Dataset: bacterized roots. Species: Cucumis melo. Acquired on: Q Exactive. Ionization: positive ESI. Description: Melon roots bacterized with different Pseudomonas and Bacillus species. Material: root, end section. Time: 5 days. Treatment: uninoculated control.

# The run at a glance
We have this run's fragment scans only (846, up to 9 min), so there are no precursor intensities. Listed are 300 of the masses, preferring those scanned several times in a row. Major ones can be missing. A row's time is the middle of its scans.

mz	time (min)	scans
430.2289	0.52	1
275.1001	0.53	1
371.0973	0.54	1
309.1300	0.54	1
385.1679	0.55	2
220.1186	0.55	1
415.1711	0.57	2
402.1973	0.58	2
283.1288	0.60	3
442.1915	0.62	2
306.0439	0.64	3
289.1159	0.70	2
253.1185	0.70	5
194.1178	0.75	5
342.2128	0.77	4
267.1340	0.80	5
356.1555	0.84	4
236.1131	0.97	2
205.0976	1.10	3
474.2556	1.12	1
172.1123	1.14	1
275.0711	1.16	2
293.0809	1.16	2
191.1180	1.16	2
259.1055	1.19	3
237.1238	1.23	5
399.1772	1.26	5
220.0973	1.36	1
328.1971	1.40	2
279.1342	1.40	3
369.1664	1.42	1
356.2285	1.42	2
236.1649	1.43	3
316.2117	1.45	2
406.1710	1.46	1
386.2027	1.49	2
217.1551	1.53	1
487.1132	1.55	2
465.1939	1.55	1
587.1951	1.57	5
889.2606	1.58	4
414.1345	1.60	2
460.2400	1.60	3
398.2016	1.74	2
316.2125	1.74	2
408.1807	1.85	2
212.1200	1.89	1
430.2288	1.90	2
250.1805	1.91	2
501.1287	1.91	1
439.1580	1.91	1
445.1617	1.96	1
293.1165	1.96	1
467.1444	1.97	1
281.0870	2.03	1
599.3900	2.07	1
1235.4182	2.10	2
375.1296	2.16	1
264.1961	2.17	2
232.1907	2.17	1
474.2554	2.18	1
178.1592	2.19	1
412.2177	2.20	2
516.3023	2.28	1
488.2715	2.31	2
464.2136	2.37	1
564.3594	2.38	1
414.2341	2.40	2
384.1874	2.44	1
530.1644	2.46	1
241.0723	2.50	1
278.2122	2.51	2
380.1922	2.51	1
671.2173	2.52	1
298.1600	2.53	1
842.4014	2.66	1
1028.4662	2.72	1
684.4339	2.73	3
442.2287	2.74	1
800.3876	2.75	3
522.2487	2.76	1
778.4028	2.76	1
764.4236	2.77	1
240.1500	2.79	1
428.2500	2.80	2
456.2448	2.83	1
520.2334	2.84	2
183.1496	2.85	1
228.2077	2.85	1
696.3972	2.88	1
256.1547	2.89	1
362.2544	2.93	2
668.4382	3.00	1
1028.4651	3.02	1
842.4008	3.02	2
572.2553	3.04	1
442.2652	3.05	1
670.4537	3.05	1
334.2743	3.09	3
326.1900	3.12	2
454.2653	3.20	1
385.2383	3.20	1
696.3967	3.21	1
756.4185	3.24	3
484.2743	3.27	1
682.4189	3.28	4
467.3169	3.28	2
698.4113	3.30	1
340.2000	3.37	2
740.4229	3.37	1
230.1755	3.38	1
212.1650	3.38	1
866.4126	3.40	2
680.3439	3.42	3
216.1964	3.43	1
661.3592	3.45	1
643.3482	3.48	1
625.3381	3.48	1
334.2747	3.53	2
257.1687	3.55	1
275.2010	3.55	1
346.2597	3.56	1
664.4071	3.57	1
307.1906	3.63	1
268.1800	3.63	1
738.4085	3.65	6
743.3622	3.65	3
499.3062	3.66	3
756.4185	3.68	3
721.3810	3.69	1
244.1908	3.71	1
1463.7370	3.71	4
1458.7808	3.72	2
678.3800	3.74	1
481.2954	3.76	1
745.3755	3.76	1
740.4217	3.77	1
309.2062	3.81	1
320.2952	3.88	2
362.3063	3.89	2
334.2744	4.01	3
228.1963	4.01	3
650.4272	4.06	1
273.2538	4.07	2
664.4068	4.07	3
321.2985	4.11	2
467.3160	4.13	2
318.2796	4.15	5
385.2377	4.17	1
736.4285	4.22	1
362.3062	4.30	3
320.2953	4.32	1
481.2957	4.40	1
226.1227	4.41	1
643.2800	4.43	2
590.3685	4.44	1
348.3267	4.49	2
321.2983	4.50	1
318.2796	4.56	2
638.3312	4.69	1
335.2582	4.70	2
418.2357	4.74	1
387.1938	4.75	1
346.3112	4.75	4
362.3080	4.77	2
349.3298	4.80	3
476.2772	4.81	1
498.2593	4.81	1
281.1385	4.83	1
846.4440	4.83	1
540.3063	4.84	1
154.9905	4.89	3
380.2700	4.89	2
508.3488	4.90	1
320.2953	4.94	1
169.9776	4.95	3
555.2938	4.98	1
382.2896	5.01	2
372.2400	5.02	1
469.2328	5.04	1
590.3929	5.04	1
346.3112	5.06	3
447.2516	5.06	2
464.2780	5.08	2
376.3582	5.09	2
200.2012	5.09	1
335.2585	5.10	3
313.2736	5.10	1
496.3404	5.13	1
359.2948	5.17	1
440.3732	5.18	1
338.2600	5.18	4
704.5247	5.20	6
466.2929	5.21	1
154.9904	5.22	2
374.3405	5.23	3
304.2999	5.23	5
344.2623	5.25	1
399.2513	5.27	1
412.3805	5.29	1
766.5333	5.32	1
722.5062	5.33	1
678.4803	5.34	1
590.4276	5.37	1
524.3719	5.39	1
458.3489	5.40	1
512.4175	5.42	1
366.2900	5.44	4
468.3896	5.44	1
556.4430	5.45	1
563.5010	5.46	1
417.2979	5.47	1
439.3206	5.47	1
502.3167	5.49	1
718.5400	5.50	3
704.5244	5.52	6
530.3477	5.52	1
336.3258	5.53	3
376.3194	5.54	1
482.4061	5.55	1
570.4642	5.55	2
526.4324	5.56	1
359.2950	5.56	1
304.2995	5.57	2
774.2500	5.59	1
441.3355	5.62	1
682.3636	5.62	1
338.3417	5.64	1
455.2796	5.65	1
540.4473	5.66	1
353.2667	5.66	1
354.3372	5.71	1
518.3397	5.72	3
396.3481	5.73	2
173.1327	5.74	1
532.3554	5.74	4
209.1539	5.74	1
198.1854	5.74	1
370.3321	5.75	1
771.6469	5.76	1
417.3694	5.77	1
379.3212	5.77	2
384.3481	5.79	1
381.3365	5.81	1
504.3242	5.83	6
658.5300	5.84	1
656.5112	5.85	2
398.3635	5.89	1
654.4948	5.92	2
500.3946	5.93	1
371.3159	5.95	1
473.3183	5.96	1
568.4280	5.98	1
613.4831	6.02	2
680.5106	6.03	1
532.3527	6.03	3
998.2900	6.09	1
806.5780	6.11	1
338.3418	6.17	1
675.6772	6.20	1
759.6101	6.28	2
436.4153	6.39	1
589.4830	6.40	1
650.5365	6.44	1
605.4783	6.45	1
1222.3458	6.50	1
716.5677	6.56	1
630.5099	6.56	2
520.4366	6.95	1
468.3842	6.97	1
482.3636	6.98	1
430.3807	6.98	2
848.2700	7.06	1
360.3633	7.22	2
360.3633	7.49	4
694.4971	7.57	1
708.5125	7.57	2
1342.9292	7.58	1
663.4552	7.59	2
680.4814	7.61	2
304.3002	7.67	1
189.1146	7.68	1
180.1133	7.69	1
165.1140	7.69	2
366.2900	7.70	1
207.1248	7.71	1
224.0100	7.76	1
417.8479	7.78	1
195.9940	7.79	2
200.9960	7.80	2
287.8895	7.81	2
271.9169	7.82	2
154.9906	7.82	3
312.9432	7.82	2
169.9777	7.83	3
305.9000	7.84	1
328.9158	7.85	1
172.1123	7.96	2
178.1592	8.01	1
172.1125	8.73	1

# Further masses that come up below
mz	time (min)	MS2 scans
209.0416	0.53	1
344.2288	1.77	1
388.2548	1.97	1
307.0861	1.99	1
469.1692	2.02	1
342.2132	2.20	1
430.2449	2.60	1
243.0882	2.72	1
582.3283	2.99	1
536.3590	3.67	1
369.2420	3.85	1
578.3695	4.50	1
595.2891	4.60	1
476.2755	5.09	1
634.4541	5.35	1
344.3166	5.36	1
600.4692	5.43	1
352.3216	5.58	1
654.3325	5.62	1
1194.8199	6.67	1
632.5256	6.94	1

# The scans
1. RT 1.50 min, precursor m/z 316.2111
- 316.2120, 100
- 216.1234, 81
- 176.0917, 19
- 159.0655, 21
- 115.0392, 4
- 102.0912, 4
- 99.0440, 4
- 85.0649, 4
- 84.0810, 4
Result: [M+H]+ of C16H29NO5; best candidate, uncertain: COC(=O)CCC(=O)OCCN1C(C)(C)CC(O)CC1(C)C.
Assigned peaks:
- 84.0810: C5H10N+
- 85.0649: C5H9O+
- 99.0440: C5H7O2+
- 102.0912: C5H12NO+
- 115.0392: C5H7O3+
- 159.0655: C7H11O4+
- 176.0917: C7H14NO4+
- 216.1234: C10H18NO4+
- 316.2120: precursor
Possible structures for C16H29NO5 [M+H]+ (probability):
- COC(=O)CCC(=O)OCCN1C(C)(C)CC(O)CC1(C)C, p=0.66
- C=C(CC(=O)OC)OOCCN1C(C)(C)CC(O)CC1(C)C, p=0.06
- COC(=O)CCC(=O)OCCN1C(C)(C)CCC(O)C1(C)C, p=0.03
- something else, p=0.25

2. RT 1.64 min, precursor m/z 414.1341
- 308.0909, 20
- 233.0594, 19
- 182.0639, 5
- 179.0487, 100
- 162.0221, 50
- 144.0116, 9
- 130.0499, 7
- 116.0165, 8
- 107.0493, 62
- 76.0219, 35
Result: [M+H]+ of C17H23N3O7S; a weak lead is S-(4-Hydroxybenzyl)glutathione, NC(CCC(=O)NC(CSCc1ccc(O)cc1)C(=O)NCC(=O)O)C(=O)O or something close to it. Likely class: Carboxylic acids and derivatives.
Assigned peaks:
- 76.0219: C2H6NS+
- 107.0493: C7H7O+
- 116.0165: C4H6NOS+
- 130.0499: C5H8NO3+
- 144.0116: C5H6NO2S+
- 162.0221: C5H8NO3S+
- 182.0639: C9H12NOS+
- 308.0909: C10H18N3O6S+
Possible structures for C17H23N3O7S [M+H]+ (probability):
- S-(4-Hydroxybenzyl)glutathione, NC(CCC(=O)NC(CSCc1ccc(O)cc1)C(=O)NCC(=O)O)C(=O)O, p=0.17
- NC(CCC(=O)NC(CSCc1ccccc1O)C(=O)NCC(=O)O)C(=O)O, p=0.03
- something else, p=0.80

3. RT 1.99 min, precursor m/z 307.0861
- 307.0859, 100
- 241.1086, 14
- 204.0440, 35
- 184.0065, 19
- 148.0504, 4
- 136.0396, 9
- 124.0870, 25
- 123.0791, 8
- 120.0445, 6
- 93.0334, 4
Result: Likely Cc1cc(C)nc(NS(=O)(=O)c2ccc(NC=O)cc2)n1 (C13H14N4O3S, [M+H]+). Likely class: Benzene and substituted derivatives.
Assigned peaks:
- 93.0334: C6H5O+
- 120.0445: C7H6NO+ (*c1ccc(NC=O)cc1)
- 123.0791: C6H9N3+•
- 124.0870: C6H10N3+ (*Nc1nc(C)cc(C)n1)
- 136.0396: C7H6NO2+
- 148.0504: C7H6N3O+
- 184.0065: C7H6NO3S+ (*S(=O)(=O)c1ccc(NC=O)cc1)
- 204.0440: C6H10N3O3S+
- 241.1086: C13H13N4O+ (loss of H2O2S)
- 307.0859: precursor
Possible structures for C13H14N4O3S [M+H]+ (probability):
- Cc1cc(C)nc(NS(=O)(=O)c2ccc(NC=O)cc2)n1, p=0.73
- something else, p=0.27

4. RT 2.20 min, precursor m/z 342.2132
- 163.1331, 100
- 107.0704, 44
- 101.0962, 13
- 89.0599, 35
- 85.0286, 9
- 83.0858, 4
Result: [M+NH4]+ of C14H28O8; probably CCCCOCCOCCOC1OC(CO)C(O)C(O)C1O or a near isomer. Likely class: Organooxygen compounds.
Assigned peaks:
- 83.0858: C6H11+
- 85.0286: C4H5O2+
- 89.0599: C4H9O2+
- 101.0962: C6H13O+
- 107.0704: C4H11O3+
- 163.1331: C8H19O3+

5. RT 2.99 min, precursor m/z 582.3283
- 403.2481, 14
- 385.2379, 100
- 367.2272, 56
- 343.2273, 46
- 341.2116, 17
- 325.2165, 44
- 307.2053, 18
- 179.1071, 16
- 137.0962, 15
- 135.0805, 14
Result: [M+NH4]+ of C30H44O10; a weak lead is CC(=O)C1C(O)CC2(C)C3CC=C4C(CC(OC5OC(CO)C(O)C(O)C5O)C(=O)C4(C)C)C3(C)C(=O)CC12C or something close to it. Likely class: Steroids and steroid derivatives.
Assigned peaks:
- 135.0805: C9H11O+
- 137.0962: C9H13O+
- 179.1071: C11H15O2+
- 307.2053: C22H27O+
- 325.2165: C22H29O2+
- 341.2116: C22H29O3+
- 343.2273: C22H31O3+
- 385.2379: C24H33O4+
- 403.2481: C24H35O5+
Possible structures for C30H44O10 [M+NH4]+ (probability):
- CC(=O)C1C(O)CC2(C)C3CC=C4C(CC(OC5OC(CO)C(O)C(O)C5O)C(=O)C4(C)C)C3(C)C(=O)CC12C, p=0.39
- something else, p=0.61

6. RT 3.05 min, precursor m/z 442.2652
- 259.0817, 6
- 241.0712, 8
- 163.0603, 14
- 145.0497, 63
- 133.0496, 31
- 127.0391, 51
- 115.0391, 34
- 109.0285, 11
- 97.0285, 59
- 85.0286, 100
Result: Putatively 2-octoxy-6-[[(2S,3R,4S,5R)-3,4,5-trihydroxyoxan-2-yl]oxymethyl]oxane-3,4,5-triol (C19H36O10, [M+NH4]+): CCCCCCCCOC1OC(COC2OCC(O)C(O)C2O)C(O)C(O)C1O Stereochemistry is not determined. Compound class: Lipids and lipid-like molecules > Fatty Acyls.
Assigned peaks:
- 85.0286: C4H5O2+
- 97.0285: C5H5O2+
- 109.0285: C6H5O2+
- 115.0391: C5H7O3+
- 127.0391: C6H7O3+
- 133.0496: C5H9O4+
- 145.0497: C6H9O4+
- 163.0603: C6H11O5+
- 241.0712: C11H13O6+

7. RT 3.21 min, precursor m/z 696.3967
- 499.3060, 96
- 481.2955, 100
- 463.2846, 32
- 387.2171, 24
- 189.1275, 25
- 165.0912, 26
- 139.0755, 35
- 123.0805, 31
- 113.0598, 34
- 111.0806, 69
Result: Level 3: C36H54O12 | [M+NH4]+ | arvenin III or isomer | CC(C)(O)C=CC(=O)C(C)(O)C1C(O)CC2(C)C3CC=C4C(CC(OC5OC(CO)C(O)C(O)C5O)C(=O)C4(C)C)C3(C)C(=O)CC12C. Compound class: Lipids and lipid-like molecules / Steroids and steroid derivatives.
Assigned peaks:
- 111.0806: C7H11O+
- 113.0598: C6H9O2+
- 123.0805: C8H11O+
- 139.0755: C8H11O2+
- 189.1275: C13H17O+
- 387.2171: C23H31O5+
- 499.3060: C30H43O6+

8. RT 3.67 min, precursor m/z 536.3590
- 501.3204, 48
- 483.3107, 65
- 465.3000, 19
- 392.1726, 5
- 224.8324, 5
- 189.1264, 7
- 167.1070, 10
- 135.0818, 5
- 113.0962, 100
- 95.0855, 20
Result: [M+NH4]+ of C30H46O7; best candidate, uncertain: Cucurbitacin R, CC(C)(O)CCC(=O)C(C)(O)C1C(O)CC2(C)C3CC=C4C(CC(O)C(=O)C4(C)C)C3(C)C(=O)CC12C. Likely class: Steroids and steroid derivatives.
Assigned peaks:
- 95.0855: C7H11+
- 113.0962: C7H13O+
- 167.1070: C10H15O2+
- 465.3000: C30H41O4+
- 483.3107: C30H43O5+ (loss of 2 H2O + NH3)
- 501.3204: C30H45O6+ (loss of H2O + NH3)
Possible structures for C30H46O7 [M+NH4]+ (probability):
- Cucurbitacin R, CC(C)(O)CCC(=O)C(C)(O)C1C(O)CC2(C)C3CC=C4C(CC(O)C(=O)C4(C)C)C3(C)C(=O)CC12C, p=0.54
- something else, p=0.46

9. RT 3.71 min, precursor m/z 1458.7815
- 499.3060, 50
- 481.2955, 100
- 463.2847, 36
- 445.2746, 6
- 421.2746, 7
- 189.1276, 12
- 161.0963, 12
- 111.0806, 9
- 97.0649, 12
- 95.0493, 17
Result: [2M+NH4]+ of C38H56O13; probably Cucurbitacin B 2-O-beta-D-glucoside, CC(=O)OC(C)(C)C=CC(=O)C(C)(O)C1C(O)CC2(C)C3CC=C4C(CC(OC5OC(CO)C(O)C(O)C5O)C(=O)C4(C)C)C3(C)C(=O)CC12C or a near isomer. Likely class: Steroids and steroid derivatives. Another ion of the same compound would help confirm this.
Assigned peaks:
- 95.0493: C6H7O+
- 97.0649: C6H9O+
- 111.0806: C7H11O+
- 161.0963: C11H13O+
- 189.1276: C13H17O+
- 421.2746: C28H37O3+
- 445.2746: C30H37O3+
- 463.2847: C30H39O4+
- 481.2955: C30H41O5+
- 499.3060: C30H43O6+

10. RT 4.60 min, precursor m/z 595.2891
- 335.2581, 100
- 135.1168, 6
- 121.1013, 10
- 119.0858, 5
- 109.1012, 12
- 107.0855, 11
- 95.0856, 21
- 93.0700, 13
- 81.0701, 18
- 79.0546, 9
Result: Probably LPI 18:3, C27H47O12P, as [M+H]+.
Assigned peaks:
- 79.0546: C6H7+
- 81.0701: C6H9+
- 93.0700: C7H9+
- 95.0856: C7H11+
- 107.0855: C8H11+
- 109.1012: C8H13+
- 119.0858: C9H11+
- 121.1013: C9H13+
- 135.1168: C10H15+
- 335.2581: C21H35O3+

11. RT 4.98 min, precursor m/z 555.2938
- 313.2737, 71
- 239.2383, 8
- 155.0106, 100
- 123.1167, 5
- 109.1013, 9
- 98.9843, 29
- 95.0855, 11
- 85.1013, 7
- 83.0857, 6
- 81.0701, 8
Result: Probably LPI 16:0, C25H49O12P, as [M+H-H2O]+.
Assigned peaks:
- 81.0701: C6H9+
- 83.0857: C6H11+
- 85.1013: C6H13+
- 95.0855: C7H11+
- 98.9843: H4O4P+
- 109.1013: C8H13+
- 123.1167: C9H15+
- 155.0106: C3H8O5P+
- 313.2737: C19H37O3+

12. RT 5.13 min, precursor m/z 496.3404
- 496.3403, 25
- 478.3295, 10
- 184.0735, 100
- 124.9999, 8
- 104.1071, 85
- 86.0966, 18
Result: LPC 16:0, C24H50NO7P, [M+H]+; lysophosphatidylcholine by its class-specific fragments. Branching and the place of the chain on the backbone are not determined.
Assigned peaks:
- 86.0966: C5H12N+
- 104.1071: C5H14NO+
- 124.9999: C2H6O4P+
- 184.0735: C5H15NO4P+
- 478.3295: C24H49NO6P+ (loss of H2O)
- 496.3403: precursor

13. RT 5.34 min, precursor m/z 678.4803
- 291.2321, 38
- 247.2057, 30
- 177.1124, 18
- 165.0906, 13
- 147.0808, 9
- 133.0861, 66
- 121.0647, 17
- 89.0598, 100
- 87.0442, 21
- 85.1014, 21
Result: [M+NH4]+ of C35H64O11; a weak lead is CCCCCCCCCc1ccc(OCCOCCOCCOCCOCCOCCOCCOCCOCCOCCO)cc1 or something close to it. Likely class: Phenol ethers.
Assigned peaks:
- 85.1014: C6H13+
- 87.0442: C4H7O2+
- 89.0598: C4H9O2+
- 121.0647: C8H9O+
- 133.0861: C6H13O3+
- 147.0808: C10H11O+
- 165.0906: C10H13O2+
- 177.1124: C8H17O4+
- 247.2057: C17H27O+
- 291.2321: C19H31O2+
Possible structures for C35H64O11 [M+NH4]+ (probability):
- CCCCCCCCCc1ccc(OCCOCCOCCOCCOCCOCCOCCOCCOCCOCCO)cc1, p=0.18
- CCCCCCC(C)(C)c1ccc(OCCOCCOCCOCCOCCOCCOCCOCCOCCOCCO)cc1, p=0.14
- CC(C)CC(C)CC(C)c1ccc(OCCOCCOCCOCCOCCOCCOCCOCCOCCOCCO)cc1, p=0.06
- something else, p=0.62

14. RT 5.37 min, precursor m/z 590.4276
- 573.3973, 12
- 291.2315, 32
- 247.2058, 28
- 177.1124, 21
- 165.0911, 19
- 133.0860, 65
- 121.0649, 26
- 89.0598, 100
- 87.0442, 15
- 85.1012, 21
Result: [M+NH4]+ of C31H56O9; a weak lead is CCCCCCCCCc1ccc(OCCOCCOCCOCCOCCOCCOCCOCCO)cc1 or something close to it. Likely class: Phenol ethers.
Assigned peaks:
- 85.1012: C6H13+
- 87.0442: C4H7O2+
- 121.0649: C8H9O+
- 165.0911: C10H13O2+
- 247.2058: C17H27O+
- 291.2315: C19H31O2+
Possible structures for C31H56O9 [M+NH4]+ (probability):
- CCCCCCCCCc1ccc(OCCOCCOCCOCCOCCOCCOCCOCCO)cc1, p=0.30
- CCCCCCC(C)(C)c1ccc(OCCOCCOCCOCCOCCOCCOCCOCCO)cc1, p=0.20
- something else, p=0.50

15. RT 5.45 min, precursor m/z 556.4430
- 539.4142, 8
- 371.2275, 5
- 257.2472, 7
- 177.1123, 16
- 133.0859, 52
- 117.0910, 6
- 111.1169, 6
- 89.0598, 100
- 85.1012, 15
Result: [M+NH4]+ of C28H58O9; a weak lead is Octaethylene glycol monododecyl ether, CCCCCCCCCCCCOCCOCCOCCOCCOCCOCCOCCOCCO or something close to it. Likely class: Organooxygen compounds.
Assigned peaks:
- 85.1012: C6H13+
- 89.0598: C4H9O2+
- 111.1169: C8H15+
- 117.0910: C6H13O2+
- 133.0859: C6H13O3+
- 177.1123: C8H17O4+
- 257.2472: C16H33O2+
- 371.2275: C16H35O9+
- 539.4142: C28H59O9+ (loss of NH3)

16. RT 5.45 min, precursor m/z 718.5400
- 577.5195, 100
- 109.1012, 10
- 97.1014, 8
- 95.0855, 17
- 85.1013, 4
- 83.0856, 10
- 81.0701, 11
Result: PE 34:1, C39H76NO8P, [M+H]+; phosphatidylethanolamine by its class-specific fragments.
Assigned peaks:
- 81.0701: C6H9+
- 83.0856: C6H11+
- 85.1013: C6H13+
- 95.0855: C7H11+
- 97.1014: C7H13+
- 109.1012: C8H13+
- 577.5195: C37H69O4+

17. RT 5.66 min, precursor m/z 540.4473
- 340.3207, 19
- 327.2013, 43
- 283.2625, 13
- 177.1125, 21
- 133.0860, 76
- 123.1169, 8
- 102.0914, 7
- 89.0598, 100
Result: [M+NH4]+ of C28H58O8; a weak lead is CCCCCCCCCCCCCCOCCOCCOCCOCCOCCOCCOCCO or something close to it. Likely class: Organooxygen compounds.
Assigned peaks:
- 123.1169: C9H15+
- 283.2625: C18H35O2+
- 327.2013: C14H31O8+

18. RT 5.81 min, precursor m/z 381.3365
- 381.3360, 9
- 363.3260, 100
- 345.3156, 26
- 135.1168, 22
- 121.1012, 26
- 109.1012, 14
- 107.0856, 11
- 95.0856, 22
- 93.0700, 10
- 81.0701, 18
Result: Tentatively the lipid FA 24:1;O2 (C24H46O4, [M+H-H2O]+).
Assigned peaks:
- 81.0701: C6H9+
- 93.0700: C7H9+
- 95.0856: C7H11+
- 107.0856: C8H11+
- 109.1012: C8H13+
- 121.1012: C9H13+
- 135.1168: C10H15+
- 345.3156: C24H41O+ (loss of 2 H2O)
- 363.3260: C24H43O2+ (loss of H2O)
- 381.3360: precursor

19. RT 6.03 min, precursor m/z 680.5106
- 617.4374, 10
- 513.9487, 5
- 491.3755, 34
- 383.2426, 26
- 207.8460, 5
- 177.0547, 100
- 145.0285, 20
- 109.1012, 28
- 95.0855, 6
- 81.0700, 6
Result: [M+NH4]+ of C39H66O8; a weak lead is COc1cc(C=CC(=O)OCCCCCCCCCCCCCCCCCCCCCCCCCC(=O)OCC(O)CO)ccc1O or something close to it. Likely class: Cinnamic acids and derivatives.
Assigned peaks:
- 81.0700: C6H9+
- 95.0855: C7H11+
- 109.1012: C8H13+
- 145.0285: C9H5O2+
- 177.0547: C10H9O3+
- 383.2426: C21H35O6+

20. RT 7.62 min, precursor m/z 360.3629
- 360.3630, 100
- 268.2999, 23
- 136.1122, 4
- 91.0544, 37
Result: [M]+ of C25H46N: Cetalkonium, CCCCCCCCCCCCCCCC[N+](C)(C)Cc1ccccc1, or an isomer much like it. Likely class: Benzene and substituted derivatives.
Assigned peaks:
- 91.0544: C7H7+
- 136.1122: C9H14N+
- 268.2999: C18H38N+ (loss of C7H8)
- 360.3630: precursor

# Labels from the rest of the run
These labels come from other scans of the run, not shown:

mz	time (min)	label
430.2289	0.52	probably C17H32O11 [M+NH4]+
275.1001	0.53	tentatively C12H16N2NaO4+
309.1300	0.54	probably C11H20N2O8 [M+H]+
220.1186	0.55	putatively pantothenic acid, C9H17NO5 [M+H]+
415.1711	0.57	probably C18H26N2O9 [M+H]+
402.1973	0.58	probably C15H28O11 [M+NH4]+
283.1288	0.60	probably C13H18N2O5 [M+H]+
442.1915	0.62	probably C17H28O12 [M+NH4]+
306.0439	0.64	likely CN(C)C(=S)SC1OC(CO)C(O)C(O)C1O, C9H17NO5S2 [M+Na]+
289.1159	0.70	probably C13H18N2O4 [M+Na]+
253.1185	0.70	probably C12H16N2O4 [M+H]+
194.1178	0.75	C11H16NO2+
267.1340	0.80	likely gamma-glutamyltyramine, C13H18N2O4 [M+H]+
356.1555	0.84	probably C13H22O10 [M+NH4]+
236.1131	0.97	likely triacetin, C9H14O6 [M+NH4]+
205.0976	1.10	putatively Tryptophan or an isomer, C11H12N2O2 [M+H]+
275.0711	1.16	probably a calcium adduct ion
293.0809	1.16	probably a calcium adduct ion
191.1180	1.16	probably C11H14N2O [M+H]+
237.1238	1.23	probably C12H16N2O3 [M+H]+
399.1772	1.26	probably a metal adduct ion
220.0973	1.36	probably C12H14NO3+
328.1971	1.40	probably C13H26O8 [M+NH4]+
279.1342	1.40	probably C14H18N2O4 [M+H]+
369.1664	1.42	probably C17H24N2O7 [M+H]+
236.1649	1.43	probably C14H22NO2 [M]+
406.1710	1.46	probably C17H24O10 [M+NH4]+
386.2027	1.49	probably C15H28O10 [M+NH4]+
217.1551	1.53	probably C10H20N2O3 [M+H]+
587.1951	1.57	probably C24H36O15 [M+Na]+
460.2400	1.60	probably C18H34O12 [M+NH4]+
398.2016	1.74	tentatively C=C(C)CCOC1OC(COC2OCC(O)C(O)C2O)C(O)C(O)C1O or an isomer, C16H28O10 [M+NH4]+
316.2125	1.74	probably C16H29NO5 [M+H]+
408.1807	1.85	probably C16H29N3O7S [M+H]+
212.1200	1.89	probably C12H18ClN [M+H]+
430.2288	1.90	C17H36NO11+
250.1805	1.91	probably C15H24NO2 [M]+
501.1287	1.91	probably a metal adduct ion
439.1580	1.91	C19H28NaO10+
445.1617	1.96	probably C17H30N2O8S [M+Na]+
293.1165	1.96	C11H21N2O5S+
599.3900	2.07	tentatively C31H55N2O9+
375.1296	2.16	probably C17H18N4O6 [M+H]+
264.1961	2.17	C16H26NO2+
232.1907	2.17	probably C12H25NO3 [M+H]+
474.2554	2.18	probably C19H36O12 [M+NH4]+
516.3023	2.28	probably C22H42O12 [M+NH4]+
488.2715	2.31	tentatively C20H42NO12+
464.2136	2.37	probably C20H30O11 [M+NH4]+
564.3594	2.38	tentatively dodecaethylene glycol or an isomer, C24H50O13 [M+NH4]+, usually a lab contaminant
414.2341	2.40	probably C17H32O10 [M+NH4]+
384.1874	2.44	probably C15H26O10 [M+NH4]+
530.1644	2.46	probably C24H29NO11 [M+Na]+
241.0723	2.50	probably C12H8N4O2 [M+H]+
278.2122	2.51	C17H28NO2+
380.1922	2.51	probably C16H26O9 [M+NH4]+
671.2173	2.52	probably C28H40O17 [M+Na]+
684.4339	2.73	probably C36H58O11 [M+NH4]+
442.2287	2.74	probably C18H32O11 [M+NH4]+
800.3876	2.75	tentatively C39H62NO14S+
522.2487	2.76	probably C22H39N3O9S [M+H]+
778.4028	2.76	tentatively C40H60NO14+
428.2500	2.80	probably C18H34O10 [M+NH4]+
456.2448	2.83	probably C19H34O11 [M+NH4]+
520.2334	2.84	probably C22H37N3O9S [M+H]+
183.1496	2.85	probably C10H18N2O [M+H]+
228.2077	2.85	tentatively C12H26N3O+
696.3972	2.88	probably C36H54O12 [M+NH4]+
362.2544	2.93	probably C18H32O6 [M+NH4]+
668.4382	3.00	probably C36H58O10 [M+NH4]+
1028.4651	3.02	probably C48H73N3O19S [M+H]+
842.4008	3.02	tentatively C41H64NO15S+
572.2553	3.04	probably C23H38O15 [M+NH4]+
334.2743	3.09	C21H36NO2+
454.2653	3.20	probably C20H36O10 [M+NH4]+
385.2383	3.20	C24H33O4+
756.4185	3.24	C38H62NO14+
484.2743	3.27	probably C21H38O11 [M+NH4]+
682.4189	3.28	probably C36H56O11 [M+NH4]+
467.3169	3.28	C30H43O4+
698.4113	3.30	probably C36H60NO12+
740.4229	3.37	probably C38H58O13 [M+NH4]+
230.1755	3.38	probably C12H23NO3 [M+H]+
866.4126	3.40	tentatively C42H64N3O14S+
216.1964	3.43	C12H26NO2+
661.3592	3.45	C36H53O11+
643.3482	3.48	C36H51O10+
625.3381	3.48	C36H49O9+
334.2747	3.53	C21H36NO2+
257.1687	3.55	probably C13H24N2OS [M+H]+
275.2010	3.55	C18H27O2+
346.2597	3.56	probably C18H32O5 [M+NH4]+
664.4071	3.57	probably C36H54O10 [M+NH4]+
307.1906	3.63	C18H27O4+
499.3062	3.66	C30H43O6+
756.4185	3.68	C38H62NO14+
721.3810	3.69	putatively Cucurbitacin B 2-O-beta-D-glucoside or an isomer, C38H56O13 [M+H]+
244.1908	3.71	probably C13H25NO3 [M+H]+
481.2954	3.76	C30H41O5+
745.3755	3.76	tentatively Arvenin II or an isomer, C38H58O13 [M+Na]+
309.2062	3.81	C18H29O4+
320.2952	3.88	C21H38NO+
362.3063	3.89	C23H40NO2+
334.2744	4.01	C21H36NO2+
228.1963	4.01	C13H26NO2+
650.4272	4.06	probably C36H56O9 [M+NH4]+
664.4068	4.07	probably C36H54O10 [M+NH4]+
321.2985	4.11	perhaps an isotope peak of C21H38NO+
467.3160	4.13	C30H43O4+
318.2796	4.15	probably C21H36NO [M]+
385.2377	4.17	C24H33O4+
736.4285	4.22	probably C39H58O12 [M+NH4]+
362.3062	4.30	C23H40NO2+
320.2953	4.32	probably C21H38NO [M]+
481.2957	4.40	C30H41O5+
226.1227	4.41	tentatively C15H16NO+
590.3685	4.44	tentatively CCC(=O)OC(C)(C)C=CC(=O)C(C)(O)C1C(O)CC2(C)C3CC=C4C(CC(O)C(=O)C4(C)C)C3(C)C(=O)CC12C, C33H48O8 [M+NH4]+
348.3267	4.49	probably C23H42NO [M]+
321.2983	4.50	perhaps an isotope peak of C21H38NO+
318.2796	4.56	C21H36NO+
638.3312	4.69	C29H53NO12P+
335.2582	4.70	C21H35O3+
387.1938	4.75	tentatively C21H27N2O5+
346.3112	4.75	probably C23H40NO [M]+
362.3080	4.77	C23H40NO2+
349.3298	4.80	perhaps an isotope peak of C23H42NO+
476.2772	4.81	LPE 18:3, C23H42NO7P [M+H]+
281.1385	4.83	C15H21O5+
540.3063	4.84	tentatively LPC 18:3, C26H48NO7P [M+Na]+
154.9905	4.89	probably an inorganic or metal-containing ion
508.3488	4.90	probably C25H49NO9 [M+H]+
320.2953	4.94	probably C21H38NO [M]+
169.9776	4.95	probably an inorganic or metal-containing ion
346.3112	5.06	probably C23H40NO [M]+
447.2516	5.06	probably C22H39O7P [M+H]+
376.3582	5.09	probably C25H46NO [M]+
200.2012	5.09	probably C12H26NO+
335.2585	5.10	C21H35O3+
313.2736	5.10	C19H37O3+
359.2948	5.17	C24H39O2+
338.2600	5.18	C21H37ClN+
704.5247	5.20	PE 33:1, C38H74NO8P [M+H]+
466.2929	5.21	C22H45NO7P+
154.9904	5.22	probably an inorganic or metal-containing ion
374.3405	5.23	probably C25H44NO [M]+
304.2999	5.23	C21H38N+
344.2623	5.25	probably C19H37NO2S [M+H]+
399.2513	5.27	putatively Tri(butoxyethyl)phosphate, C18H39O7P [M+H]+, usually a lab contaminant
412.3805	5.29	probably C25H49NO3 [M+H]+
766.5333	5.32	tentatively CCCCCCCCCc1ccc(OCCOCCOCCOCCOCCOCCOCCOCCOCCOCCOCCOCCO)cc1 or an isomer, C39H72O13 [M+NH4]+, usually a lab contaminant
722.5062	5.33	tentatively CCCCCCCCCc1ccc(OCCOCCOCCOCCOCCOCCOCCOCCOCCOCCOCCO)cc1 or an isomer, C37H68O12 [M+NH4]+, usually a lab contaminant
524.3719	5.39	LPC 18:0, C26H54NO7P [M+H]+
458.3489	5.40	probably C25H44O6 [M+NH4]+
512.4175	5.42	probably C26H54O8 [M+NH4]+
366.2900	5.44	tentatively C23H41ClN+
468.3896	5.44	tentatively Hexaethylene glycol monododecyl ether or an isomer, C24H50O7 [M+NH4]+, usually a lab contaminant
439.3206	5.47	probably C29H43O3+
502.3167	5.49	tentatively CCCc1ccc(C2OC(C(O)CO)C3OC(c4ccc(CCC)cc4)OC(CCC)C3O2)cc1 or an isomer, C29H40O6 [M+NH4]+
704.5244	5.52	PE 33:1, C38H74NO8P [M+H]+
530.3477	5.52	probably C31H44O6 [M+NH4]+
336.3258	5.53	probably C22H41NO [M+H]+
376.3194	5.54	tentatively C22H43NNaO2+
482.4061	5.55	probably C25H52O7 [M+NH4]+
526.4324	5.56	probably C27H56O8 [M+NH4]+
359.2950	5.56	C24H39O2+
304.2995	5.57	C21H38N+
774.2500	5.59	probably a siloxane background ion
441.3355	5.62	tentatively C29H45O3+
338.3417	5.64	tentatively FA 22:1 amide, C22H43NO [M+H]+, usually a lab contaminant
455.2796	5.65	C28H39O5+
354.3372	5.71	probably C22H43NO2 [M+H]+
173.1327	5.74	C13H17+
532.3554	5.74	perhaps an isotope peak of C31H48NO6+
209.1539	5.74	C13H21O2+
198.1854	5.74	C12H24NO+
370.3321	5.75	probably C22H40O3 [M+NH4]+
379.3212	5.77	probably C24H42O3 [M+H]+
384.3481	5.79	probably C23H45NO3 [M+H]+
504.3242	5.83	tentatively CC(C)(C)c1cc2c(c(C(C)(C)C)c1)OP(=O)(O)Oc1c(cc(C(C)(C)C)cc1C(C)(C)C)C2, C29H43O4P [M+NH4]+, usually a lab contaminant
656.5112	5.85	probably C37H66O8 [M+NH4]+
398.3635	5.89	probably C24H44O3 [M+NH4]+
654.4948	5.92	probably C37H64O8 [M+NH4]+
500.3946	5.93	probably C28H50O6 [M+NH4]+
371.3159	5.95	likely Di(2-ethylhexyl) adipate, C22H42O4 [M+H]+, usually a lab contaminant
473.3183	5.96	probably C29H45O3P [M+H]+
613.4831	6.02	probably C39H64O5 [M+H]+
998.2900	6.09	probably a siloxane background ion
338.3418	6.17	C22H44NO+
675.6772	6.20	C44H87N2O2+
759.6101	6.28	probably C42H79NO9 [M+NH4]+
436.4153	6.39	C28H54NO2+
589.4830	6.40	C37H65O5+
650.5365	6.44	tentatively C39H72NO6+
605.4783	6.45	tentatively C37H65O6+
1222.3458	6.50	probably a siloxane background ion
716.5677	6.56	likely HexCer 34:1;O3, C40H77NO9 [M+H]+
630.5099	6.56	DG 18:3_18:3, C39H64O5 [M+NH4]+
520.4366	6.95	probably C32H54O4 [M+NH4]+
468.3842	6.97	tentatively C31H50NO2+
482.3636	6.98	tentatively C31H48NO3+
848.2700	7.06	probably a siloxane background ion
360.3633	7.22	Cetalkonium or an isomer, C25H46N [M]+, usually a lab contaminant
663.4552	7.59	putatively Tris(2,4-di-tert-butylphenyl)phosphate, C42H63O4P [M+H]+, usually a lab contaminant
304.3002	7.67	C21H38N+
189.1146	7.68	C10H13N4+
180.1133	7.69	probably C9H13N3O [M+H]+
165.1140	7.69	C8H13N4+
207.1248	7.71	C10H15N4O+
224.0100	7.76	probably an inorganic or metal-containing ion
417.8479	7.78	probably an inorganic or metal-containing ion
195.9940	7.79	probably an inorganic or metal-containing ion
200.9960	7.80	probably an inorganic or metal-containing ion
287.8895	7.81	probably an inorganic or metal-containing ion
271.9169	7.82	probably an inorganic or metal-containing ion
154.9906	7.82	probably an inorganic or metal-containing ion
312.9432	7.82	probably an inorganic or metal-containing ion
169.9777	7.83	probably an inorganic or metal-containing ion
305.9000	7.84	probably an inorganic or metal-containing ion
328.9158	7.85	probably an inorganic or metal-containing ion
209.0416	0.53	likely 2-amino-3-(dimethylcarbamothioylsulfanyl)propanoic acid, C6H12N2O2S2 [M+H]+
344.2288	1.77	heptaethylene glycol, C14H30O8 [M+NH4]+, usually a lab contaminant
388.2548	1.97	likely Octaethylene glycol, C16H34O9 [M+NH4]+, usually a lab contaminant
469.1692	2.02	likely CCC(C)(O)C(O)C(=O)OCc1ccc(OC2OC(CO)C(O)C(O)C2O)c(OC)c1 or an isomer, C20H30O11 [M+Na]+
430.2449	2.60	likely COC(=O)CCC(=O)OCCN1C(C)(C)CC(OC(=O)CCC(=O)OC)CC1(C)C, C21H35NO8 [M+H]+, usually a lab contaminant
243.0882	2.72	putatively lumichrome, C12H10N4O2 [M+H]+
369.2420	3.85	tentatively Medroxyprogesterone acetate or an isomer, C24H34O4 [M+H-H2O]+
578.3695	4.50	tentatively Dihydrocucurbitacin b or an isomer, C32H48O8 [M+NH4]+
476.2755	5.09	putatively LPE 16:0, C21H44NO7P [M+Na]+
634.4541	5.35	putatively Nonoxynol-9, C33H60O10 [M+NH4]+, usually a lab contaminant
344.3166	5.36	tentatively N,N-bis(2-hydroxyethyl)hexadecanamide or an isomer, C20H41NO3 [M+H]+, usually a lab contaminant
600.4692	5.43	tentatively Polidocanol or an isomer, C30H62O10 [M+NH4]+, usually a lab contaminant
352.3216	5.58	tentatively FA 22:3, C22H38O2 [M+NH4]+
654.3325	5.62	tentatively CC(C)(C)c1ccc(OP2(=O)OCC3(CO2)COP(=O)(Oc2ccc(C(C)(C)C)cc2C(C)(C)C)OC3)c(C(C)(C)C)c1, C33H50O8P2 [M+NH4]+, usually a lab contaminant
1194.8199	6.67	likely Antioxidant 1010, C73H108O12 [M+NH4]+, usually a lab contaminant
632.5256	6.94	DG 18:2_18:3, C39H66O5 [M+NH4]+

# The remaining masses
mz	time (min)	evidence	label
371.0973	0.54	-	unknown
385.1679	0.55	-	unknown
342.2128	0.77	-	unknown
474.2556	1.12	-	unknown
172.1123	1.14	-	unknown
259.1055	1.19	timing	probably [M+Na]+ of the molecule that gives 237.1238 (C12H16N2O3)
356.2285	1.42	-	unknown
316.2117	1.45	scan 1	tentatively COC(=O)CCC(=O)OCCN1C(C)(C)CC(O)CC1(C)C, C16H29NO5 [M+H]+, usually a lab contaminant
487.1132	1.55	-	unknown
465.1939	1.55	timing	probably [M+Na]+ of the molecule that gives 460.2400 (C18H34O12)
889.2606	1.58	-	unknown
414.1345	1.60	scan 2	tentatively S-(4-Hydroxybenzyl)glutathione or an isomer, C17H23N3O7S [M+H]+
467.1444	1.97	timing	probably [M+2Na-H]+ of the molecule that gives 445.1617 (C17H30N2O8S)
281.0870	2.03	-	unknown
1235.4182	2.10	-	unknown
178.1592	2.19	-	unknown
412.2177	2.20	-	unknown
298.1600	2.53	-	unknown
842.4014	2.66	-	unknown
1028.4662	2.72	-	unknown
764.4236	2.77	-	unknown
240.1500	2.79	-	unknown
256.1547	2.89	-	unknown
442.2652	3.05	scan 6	putatively 2-octoxy-6-[[(2S,3R,4S,5R)-3,4,5-trihydroxyoxan-2-yl]oxymethyl]oxane-3,4,5-triol or an isomer, C19H36O10 [M+NH4]+
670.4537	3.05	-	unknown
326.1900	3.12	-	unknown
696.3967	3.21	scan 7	tentatively arvenin III or an isomer, C36H54O12 [M+NH4]+
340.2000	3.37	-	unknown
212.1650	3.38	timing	probably [M+H-H2O]+ of the molecule that gives 230.1755 (C12H23NO3)
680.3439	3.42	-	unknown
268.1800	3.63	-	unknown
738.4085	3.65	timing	probably [M+NH4]+ of the molecule that gives 721.3810 (putatively Cucurbitacin B 2-O-beta-D-glucoside or an isomer)
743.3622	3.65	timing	probably [M+Na]+ of the molecule that gives 721.3810 (putatively Cucurbitacin B 2-O-beta-D-glucoside or an isomer)
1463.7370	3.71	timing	probably [2M+Na]+ of the molecule that gives 721.3810 (putatively Cucurbitacin B 2-O-beta-D-glucoside or an isomer)
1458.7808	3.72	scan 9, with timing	probably [2M+NH4]+ of the molecule that gives 721.3810 (putatively Cucurbitacin B 2-O-beta-D-glucoside or an isomer)
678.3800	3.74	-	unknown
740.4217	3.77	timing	probably [M+NH4]+ of the molecule that gives 745.3755 (tentatively Arvenin II or an isomer)
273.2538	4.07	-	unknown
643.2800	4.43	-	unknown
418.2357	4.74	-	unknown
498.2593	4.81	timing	probably [M+Na]+ of the molecule that gives 476.2772 (LPE 18:3)
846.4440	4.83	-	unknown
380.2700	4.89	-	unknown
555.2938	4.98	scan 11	likely LPI 16:0, C25H49O12P [M+H-H2O]+
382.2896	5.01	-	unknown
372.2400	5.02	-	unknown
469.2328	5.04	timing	probably [M+Na]+ of the molecule that gives 447.2516 (C22H39O7P)
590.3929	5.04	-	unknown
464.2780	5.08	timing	probably [M+NH4]+ of the molecule that gives 447.2516 (C22H39O7P)
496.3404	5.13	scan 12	LPC 16:0, C24H50NO7P [M+H]+
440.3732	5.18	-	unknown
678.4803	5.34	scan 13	tentatively CCCCCCCCCc1ccc(OCCOCCOCCOCCOCCOCCOCCOCCOCCOCCO)cc1 or an isomer, C35H64O11 [M+NH4]+, usually a lab contaminant
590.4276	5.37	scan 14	tentatively CCCCCCCCCc1ccc(OCCOCCOCCOCCOCCOCCOCCOCCO)cc1 or an isomer, C31H56O9 [M+NH4]+, usually a lab contaminant
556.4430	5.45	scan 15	tentatively Octaethylene glycol monododecyl ether or an isomer, C28H58O9 [M+NH4]+, usually a lab contaminant
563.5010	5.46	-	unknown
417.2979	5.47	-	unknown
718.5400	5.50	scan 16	PE 34:1, C39H76NO8P [M+H]+
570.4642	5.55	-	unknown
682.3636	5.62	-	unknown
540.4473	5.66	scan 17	tentatively CCCCCCCCCCCCCCOCCOCCOCCOCCOCCOCCOCCO or an isomer, C28H58O8 [M+NH4]+, usually a lab contaminant
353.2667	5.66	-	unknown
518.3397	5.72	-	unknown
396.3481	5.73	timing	probably [M+NH4]+ of the molecule that gives 379.3212 (C24H42O3)
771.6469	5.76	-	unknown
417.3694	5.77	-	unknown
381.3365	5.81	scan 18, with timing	tentatively FA 24:1;O2, C24H46O4 [M+H-H2O]+, though it may just be [M+H]+ of the molecule that gives 398.3635 (C24H44O3)
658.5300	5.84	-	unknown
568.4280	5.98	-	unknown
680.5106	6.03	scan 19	tentatively COc1cc(C=CC(=O)OCCCCCCCCCCCCCCCCCCCCCCCCCC(=O)OCC(O)CO)ccc1O or an isomer, C39H66O8 [M+NH4]+
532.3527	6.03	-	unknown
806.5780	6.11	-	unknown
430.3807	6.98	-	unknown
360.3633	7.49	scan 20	Cetalkonium or an isomer, C25H46N [M]+, usually a lab contaminant
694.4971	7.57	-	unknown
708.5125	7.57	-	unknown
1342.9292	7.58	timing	probably [2M+NH4]+ of the molecule that gives 663.4552 (putatively Tris(2,4-di-tert-butylphenyl)phosphate), usually a lab contaminant
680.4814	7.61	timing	probably [M+NH4]+ of the molecule that gives 663.4552 (putatively Tris(2,4-di-tert-butylphenyl)phosphate), usually a lab contaminant
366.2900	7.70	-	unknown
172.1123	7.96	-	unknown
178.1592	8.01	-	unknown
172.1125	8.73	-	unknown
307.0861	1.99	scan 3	likely Cc1cc(C)nc(NS(=O)(=O)c2ccc(NC=O)cc2)n1, C13H14N4O3S [M+H]+
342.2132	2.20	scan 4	likely CCCCOCCOCCOC1OC(CO)C(O)C(O)C1O or an isomer, C14H28O8 [M+NH4]+, usually a lab contaminant
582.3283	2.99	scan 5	tentatively CC(=O)C1C(O)CC2(C)C3CC=C4C(CC(OC5OC(CO)C(O)C(O)C5O)C(=O)C4(C)C)C3(C)C(=O)CC12C or an isomer, C30H44O10 [M+NH4]+
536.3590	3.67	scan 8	tentatively Cucurbitacin R, C30H46O7 [M+NH4]+
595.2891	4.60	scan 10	likely LPI 18:3, C27H47O12P [M+H]+

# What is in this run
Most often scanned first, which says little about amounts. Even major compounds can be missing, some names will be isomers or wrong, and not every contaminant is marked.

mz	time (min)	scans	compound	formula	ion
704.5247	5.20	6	PE 33:1	C38H74NO8P	[M+H]+
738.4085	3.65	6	putatively Cucurbitacin B 2-O-beta-D-glucoside or an isomer	C38H56O13	probably [M+NH4]+
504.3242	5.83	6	tentatively CC(C)(C)c1cc2c(c(C(C)(C)C)c1)OP(=O)(O)Oc1c(cc(C(C)(C)C)cc1C(C)(C)C)C2, usually a lab contaminant	C29H43O4P	[M+NH4]+
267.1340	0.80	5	likely gamma-glutamyltyramine	C13H18N2O4	[M+H]+
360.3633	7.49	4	Cetalkonium or an isomer, usually a lab contaminant	C25H46N	[M]+
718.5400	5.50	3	PE 34:1	C39H76NO8P	[M+H]+
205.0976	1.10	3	putatively Tryptophan or an isomer	C11H12N2O2	[M+H]+
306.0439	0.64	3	likely CN(C)C(=S)SC1OC(CO)C(O)C(O)C1O	C9H17NO5S2	[M+Na]+
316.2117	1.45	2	tentatively COC(=O)CCC(=O)OCCN1C(C)(C)CC(O)CC1(C)C, usually a lab contaminant	C16H29NO5	[M+H]+
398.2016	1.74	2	tentatively C=C(C)CCOC1OC(COC2OCC(O)C(O)C2O)C(O)C(O)C1O or an isomer	C16H28O10	[M+NH4]+
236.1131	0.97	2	likely triacetin	C9H14O6	[M+NH4]+
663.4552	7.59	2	putatively Tris(2,4-di-tert-butylphenyl)phosphate, usually a lab contaminant	C42H63O4P	[M+H]+
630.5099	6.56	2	DG 18:3_18:3	C39H64O5	[M+NH4]+
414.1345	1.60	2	tentatively S-(4-Hydroxybenzyl)glutathione or an isomer	C17H23N3O7S	[M+H]+
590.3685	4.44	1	tentatively CCC(=O)OC(C)(C)C=CC(=O)C(C)(O)C1C(O)CC2(C)C3CC=C4C(CC(O)C(=O)C4(C)C)C3(C)C(=O)CC12C	C33H48O8	[M+NH4]+
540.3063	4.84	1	tentatively LPC 18:3	C26H48NO7P	[M+Na]+
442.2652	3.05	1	putatively 2-octoxy-6-[[(2S,3R,4S,5R)-3,4,5-trihydroxyoxan-2-yl]oxymethyl]oxane-3,4,5-triol or an isomer	C19H36O10	[M+NH4]+
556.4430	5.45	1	tentatively Octaethylene glycol monododecyl ether or an isomer, usually a lab contaminant	C28H58O9	[M+NH4]+
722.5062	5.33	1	tentatively CCCCCCCCCc1ccc(OCCOCCOCCOCCOCCOCCOCCOCCOCCOCCOCCO)cc1 or an isomer, usually a lab contaminant	C37H68O12	[M+NH4]+
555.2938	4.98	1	likely LPI 16:0	C25H49O12P	[M+H-H2O]+
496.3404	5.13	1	LPC 16:0	C24H50NO7P	[M+H]+
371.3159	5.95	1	likely Di(2-ethylhexyl) adipate, usually a lab contaminant	C22H42O4	[M+H]+
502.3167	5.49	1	tentatively CCCc1ccc(C2OC(C(O)CO)C3OC(c4ccc(CCC)cc4)OC(CCC)C3O2)cc1 or an isomer	C29H40O6	[M+NH4]+
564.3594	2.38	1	tentatively dodecaethylene glycol or an isomer, usually a lab contaminant	C24H50O13	[M+NH4]+
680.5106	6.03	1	tentatively COc1cc(C=CC(=O)OCCCCCCCCCCCCCCCCCCCCCCCCCC(=O)OCC(O)CO)ccc1O or an isomer	C39H66O8	[M+NH4]+
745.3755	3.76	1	tentatively Arvenin II or an isomer	C38H58O13	[M+Na]+
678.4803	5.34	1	tentatively CCCCCCCCCc1ccc(OCCOCCOCCOCCOCCOCCOCCOCCOCCOCCO)cc1 or an isomer, usually a lab contaminant	C35H64O11	[M+NH4]+
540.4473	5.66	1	tentatively CCCCCCCCCCCCCCOCCOCCOCCOCCOCCOCCOCCO or an isomer, usually a lab contaminant	C28H58O8	[M+NH4]+
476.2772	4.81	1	LPE 18:3	C23H42NO7P	[M+H]+
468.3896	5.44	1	tentatively Hexaethylene glycol monododecyl ether or an isomer, usually a lab contaminant	C24H50O7	[M+NH4]+
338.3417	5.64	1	tentatively FA 22:1 amide, usually a lab contaminant	C22H43NO	[M+H]+
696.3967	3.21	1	tentatively arvenin III or an isomer	C36H54O12	[M+NH4]+
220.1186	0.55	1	putatively pantothenic acid	C9H17NO5	[M+H]+
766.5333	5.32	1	tentatively CCCCCCCCCc1ccc(OCCOCCOCCOCCOCCOCCOCCOCCOCCOCCOCCOCCO)cc1 or an isomer, usually a lab contaminant	C39H72O13	[M+NH4]+
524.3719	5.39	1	LPC 18:0	C26H54NO7P	[M+H]+
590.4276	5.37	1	tentatively CCCCCCCCCc1ccc(OCCOCCOCCOCCOCCOCCOCCOCCO)cc1 or an isomer, usually a lab contaminant	C31H56O9	[M+NH4]+
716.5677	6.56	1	likely HexCer 34:1;O3	C40H77NO9	[M+H]+
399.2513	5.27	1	putatively Tri(butoxyethyl)phosphate, usually a lab contaminant	C18H39O7P	[M+H]+
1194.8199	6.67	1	likely Antioxidant 1010, usually a lab contaminant	C73H108O12	[M+NH4]+
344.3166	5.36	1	tentatively N,N-bis(2-hydroxyethyl)hexadecanamide or an isomer, usually a lab contaminant	C20H41NO3	[M+H]+
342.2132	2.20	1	likely CCCCOCCOCCOC1OC(CO)C(O)C(O)C1O or an isomer, usually a lab contaminant	C14H28O8	[M+NH4]+
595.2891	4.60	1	likely LPI 18:3	C27H47O12P	[M+H]+
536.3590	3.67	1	tentatively Cucurbitacin R	C30H46O7	[M+NH4]+
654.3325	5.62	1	tentatively CC(C)(C)c1ccc(OP2(=O)OCC3(CO2)COP(=O)(Oc2ccc(C(C)(C)C)cc2C(C)(C)C)OC3)c(C(C)(C)C)c1, usually a lab contaminant	C33H50O8P2	[M+NH4]+
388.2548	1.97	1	likely Octaethylene glycol, usually a lab contaminant	C16H34O9	[M+NH4]+
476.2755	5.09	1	putatively LPE 16:0	C21H44NO7P	[M+Na]+
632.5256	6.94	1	DG 18:2_18:3	C39H66O5	[M+NH4]+
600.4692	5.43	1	tentatively Polidocanol or an isomer, usually a lab contaminant	C30H62O10	[M+NH4]+
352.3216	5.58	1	tentatively FA 22:3	C22H38O2	[M+NH4]+
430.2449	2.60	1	likely COC(=O)CCC(=O)OCCN1C(C)(C)CC(OC(=O)CCC(=O)OC)CC1(C)C, usually a lab contaminant	C21H35NO8	[M+H]+
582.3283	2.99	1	tentatively CC(=O)C1C(O)CC2(C)C3CC=C4C(CC(OC5OC(CO)C(O)C(O)C5O)C(=O)C4(C)C)C3(C)C(=O)CC12C or an isomer	C30H44O10	[M+NH4]+
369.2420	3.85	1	tentatively Medroxyprogesterone acetate or an isomer	C24H34O4	[M+H-H2O]+
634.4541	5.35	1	putatively Nonoxynol-9, usually a lab contaminant	C33H60O10	[M+NH4]+
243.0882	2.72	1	putatively lumichrome	C12H10N4O2	[M+H]+
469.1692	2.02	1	likely CCC(C)(O)C(O)C(=O)OCc1ccc(OC2OC(CO)C(O)C(O)C2O)c(OC)c1 or an isomer	C20H30O11	[M+Na]+
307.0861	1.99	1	likely Cc1cc(C)nc(NS(=O)(=O)c2ccc(NC=O)cc2)n1	C13H14N4O3S	[M+H]+
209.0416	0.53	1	likely 2-amino-3-(dimethylcarbamothioylsulfanyl)propanoic acid	C6H12N2O2S2	[M+H]+
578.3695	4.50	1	tentatively Dihydrocucurbitacin b or an isomer	C32H48O8	[M+NH4]+
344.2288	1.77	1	heptaethylene glycol, usually a lab contaminant	C14H30O8	[M+NH4]+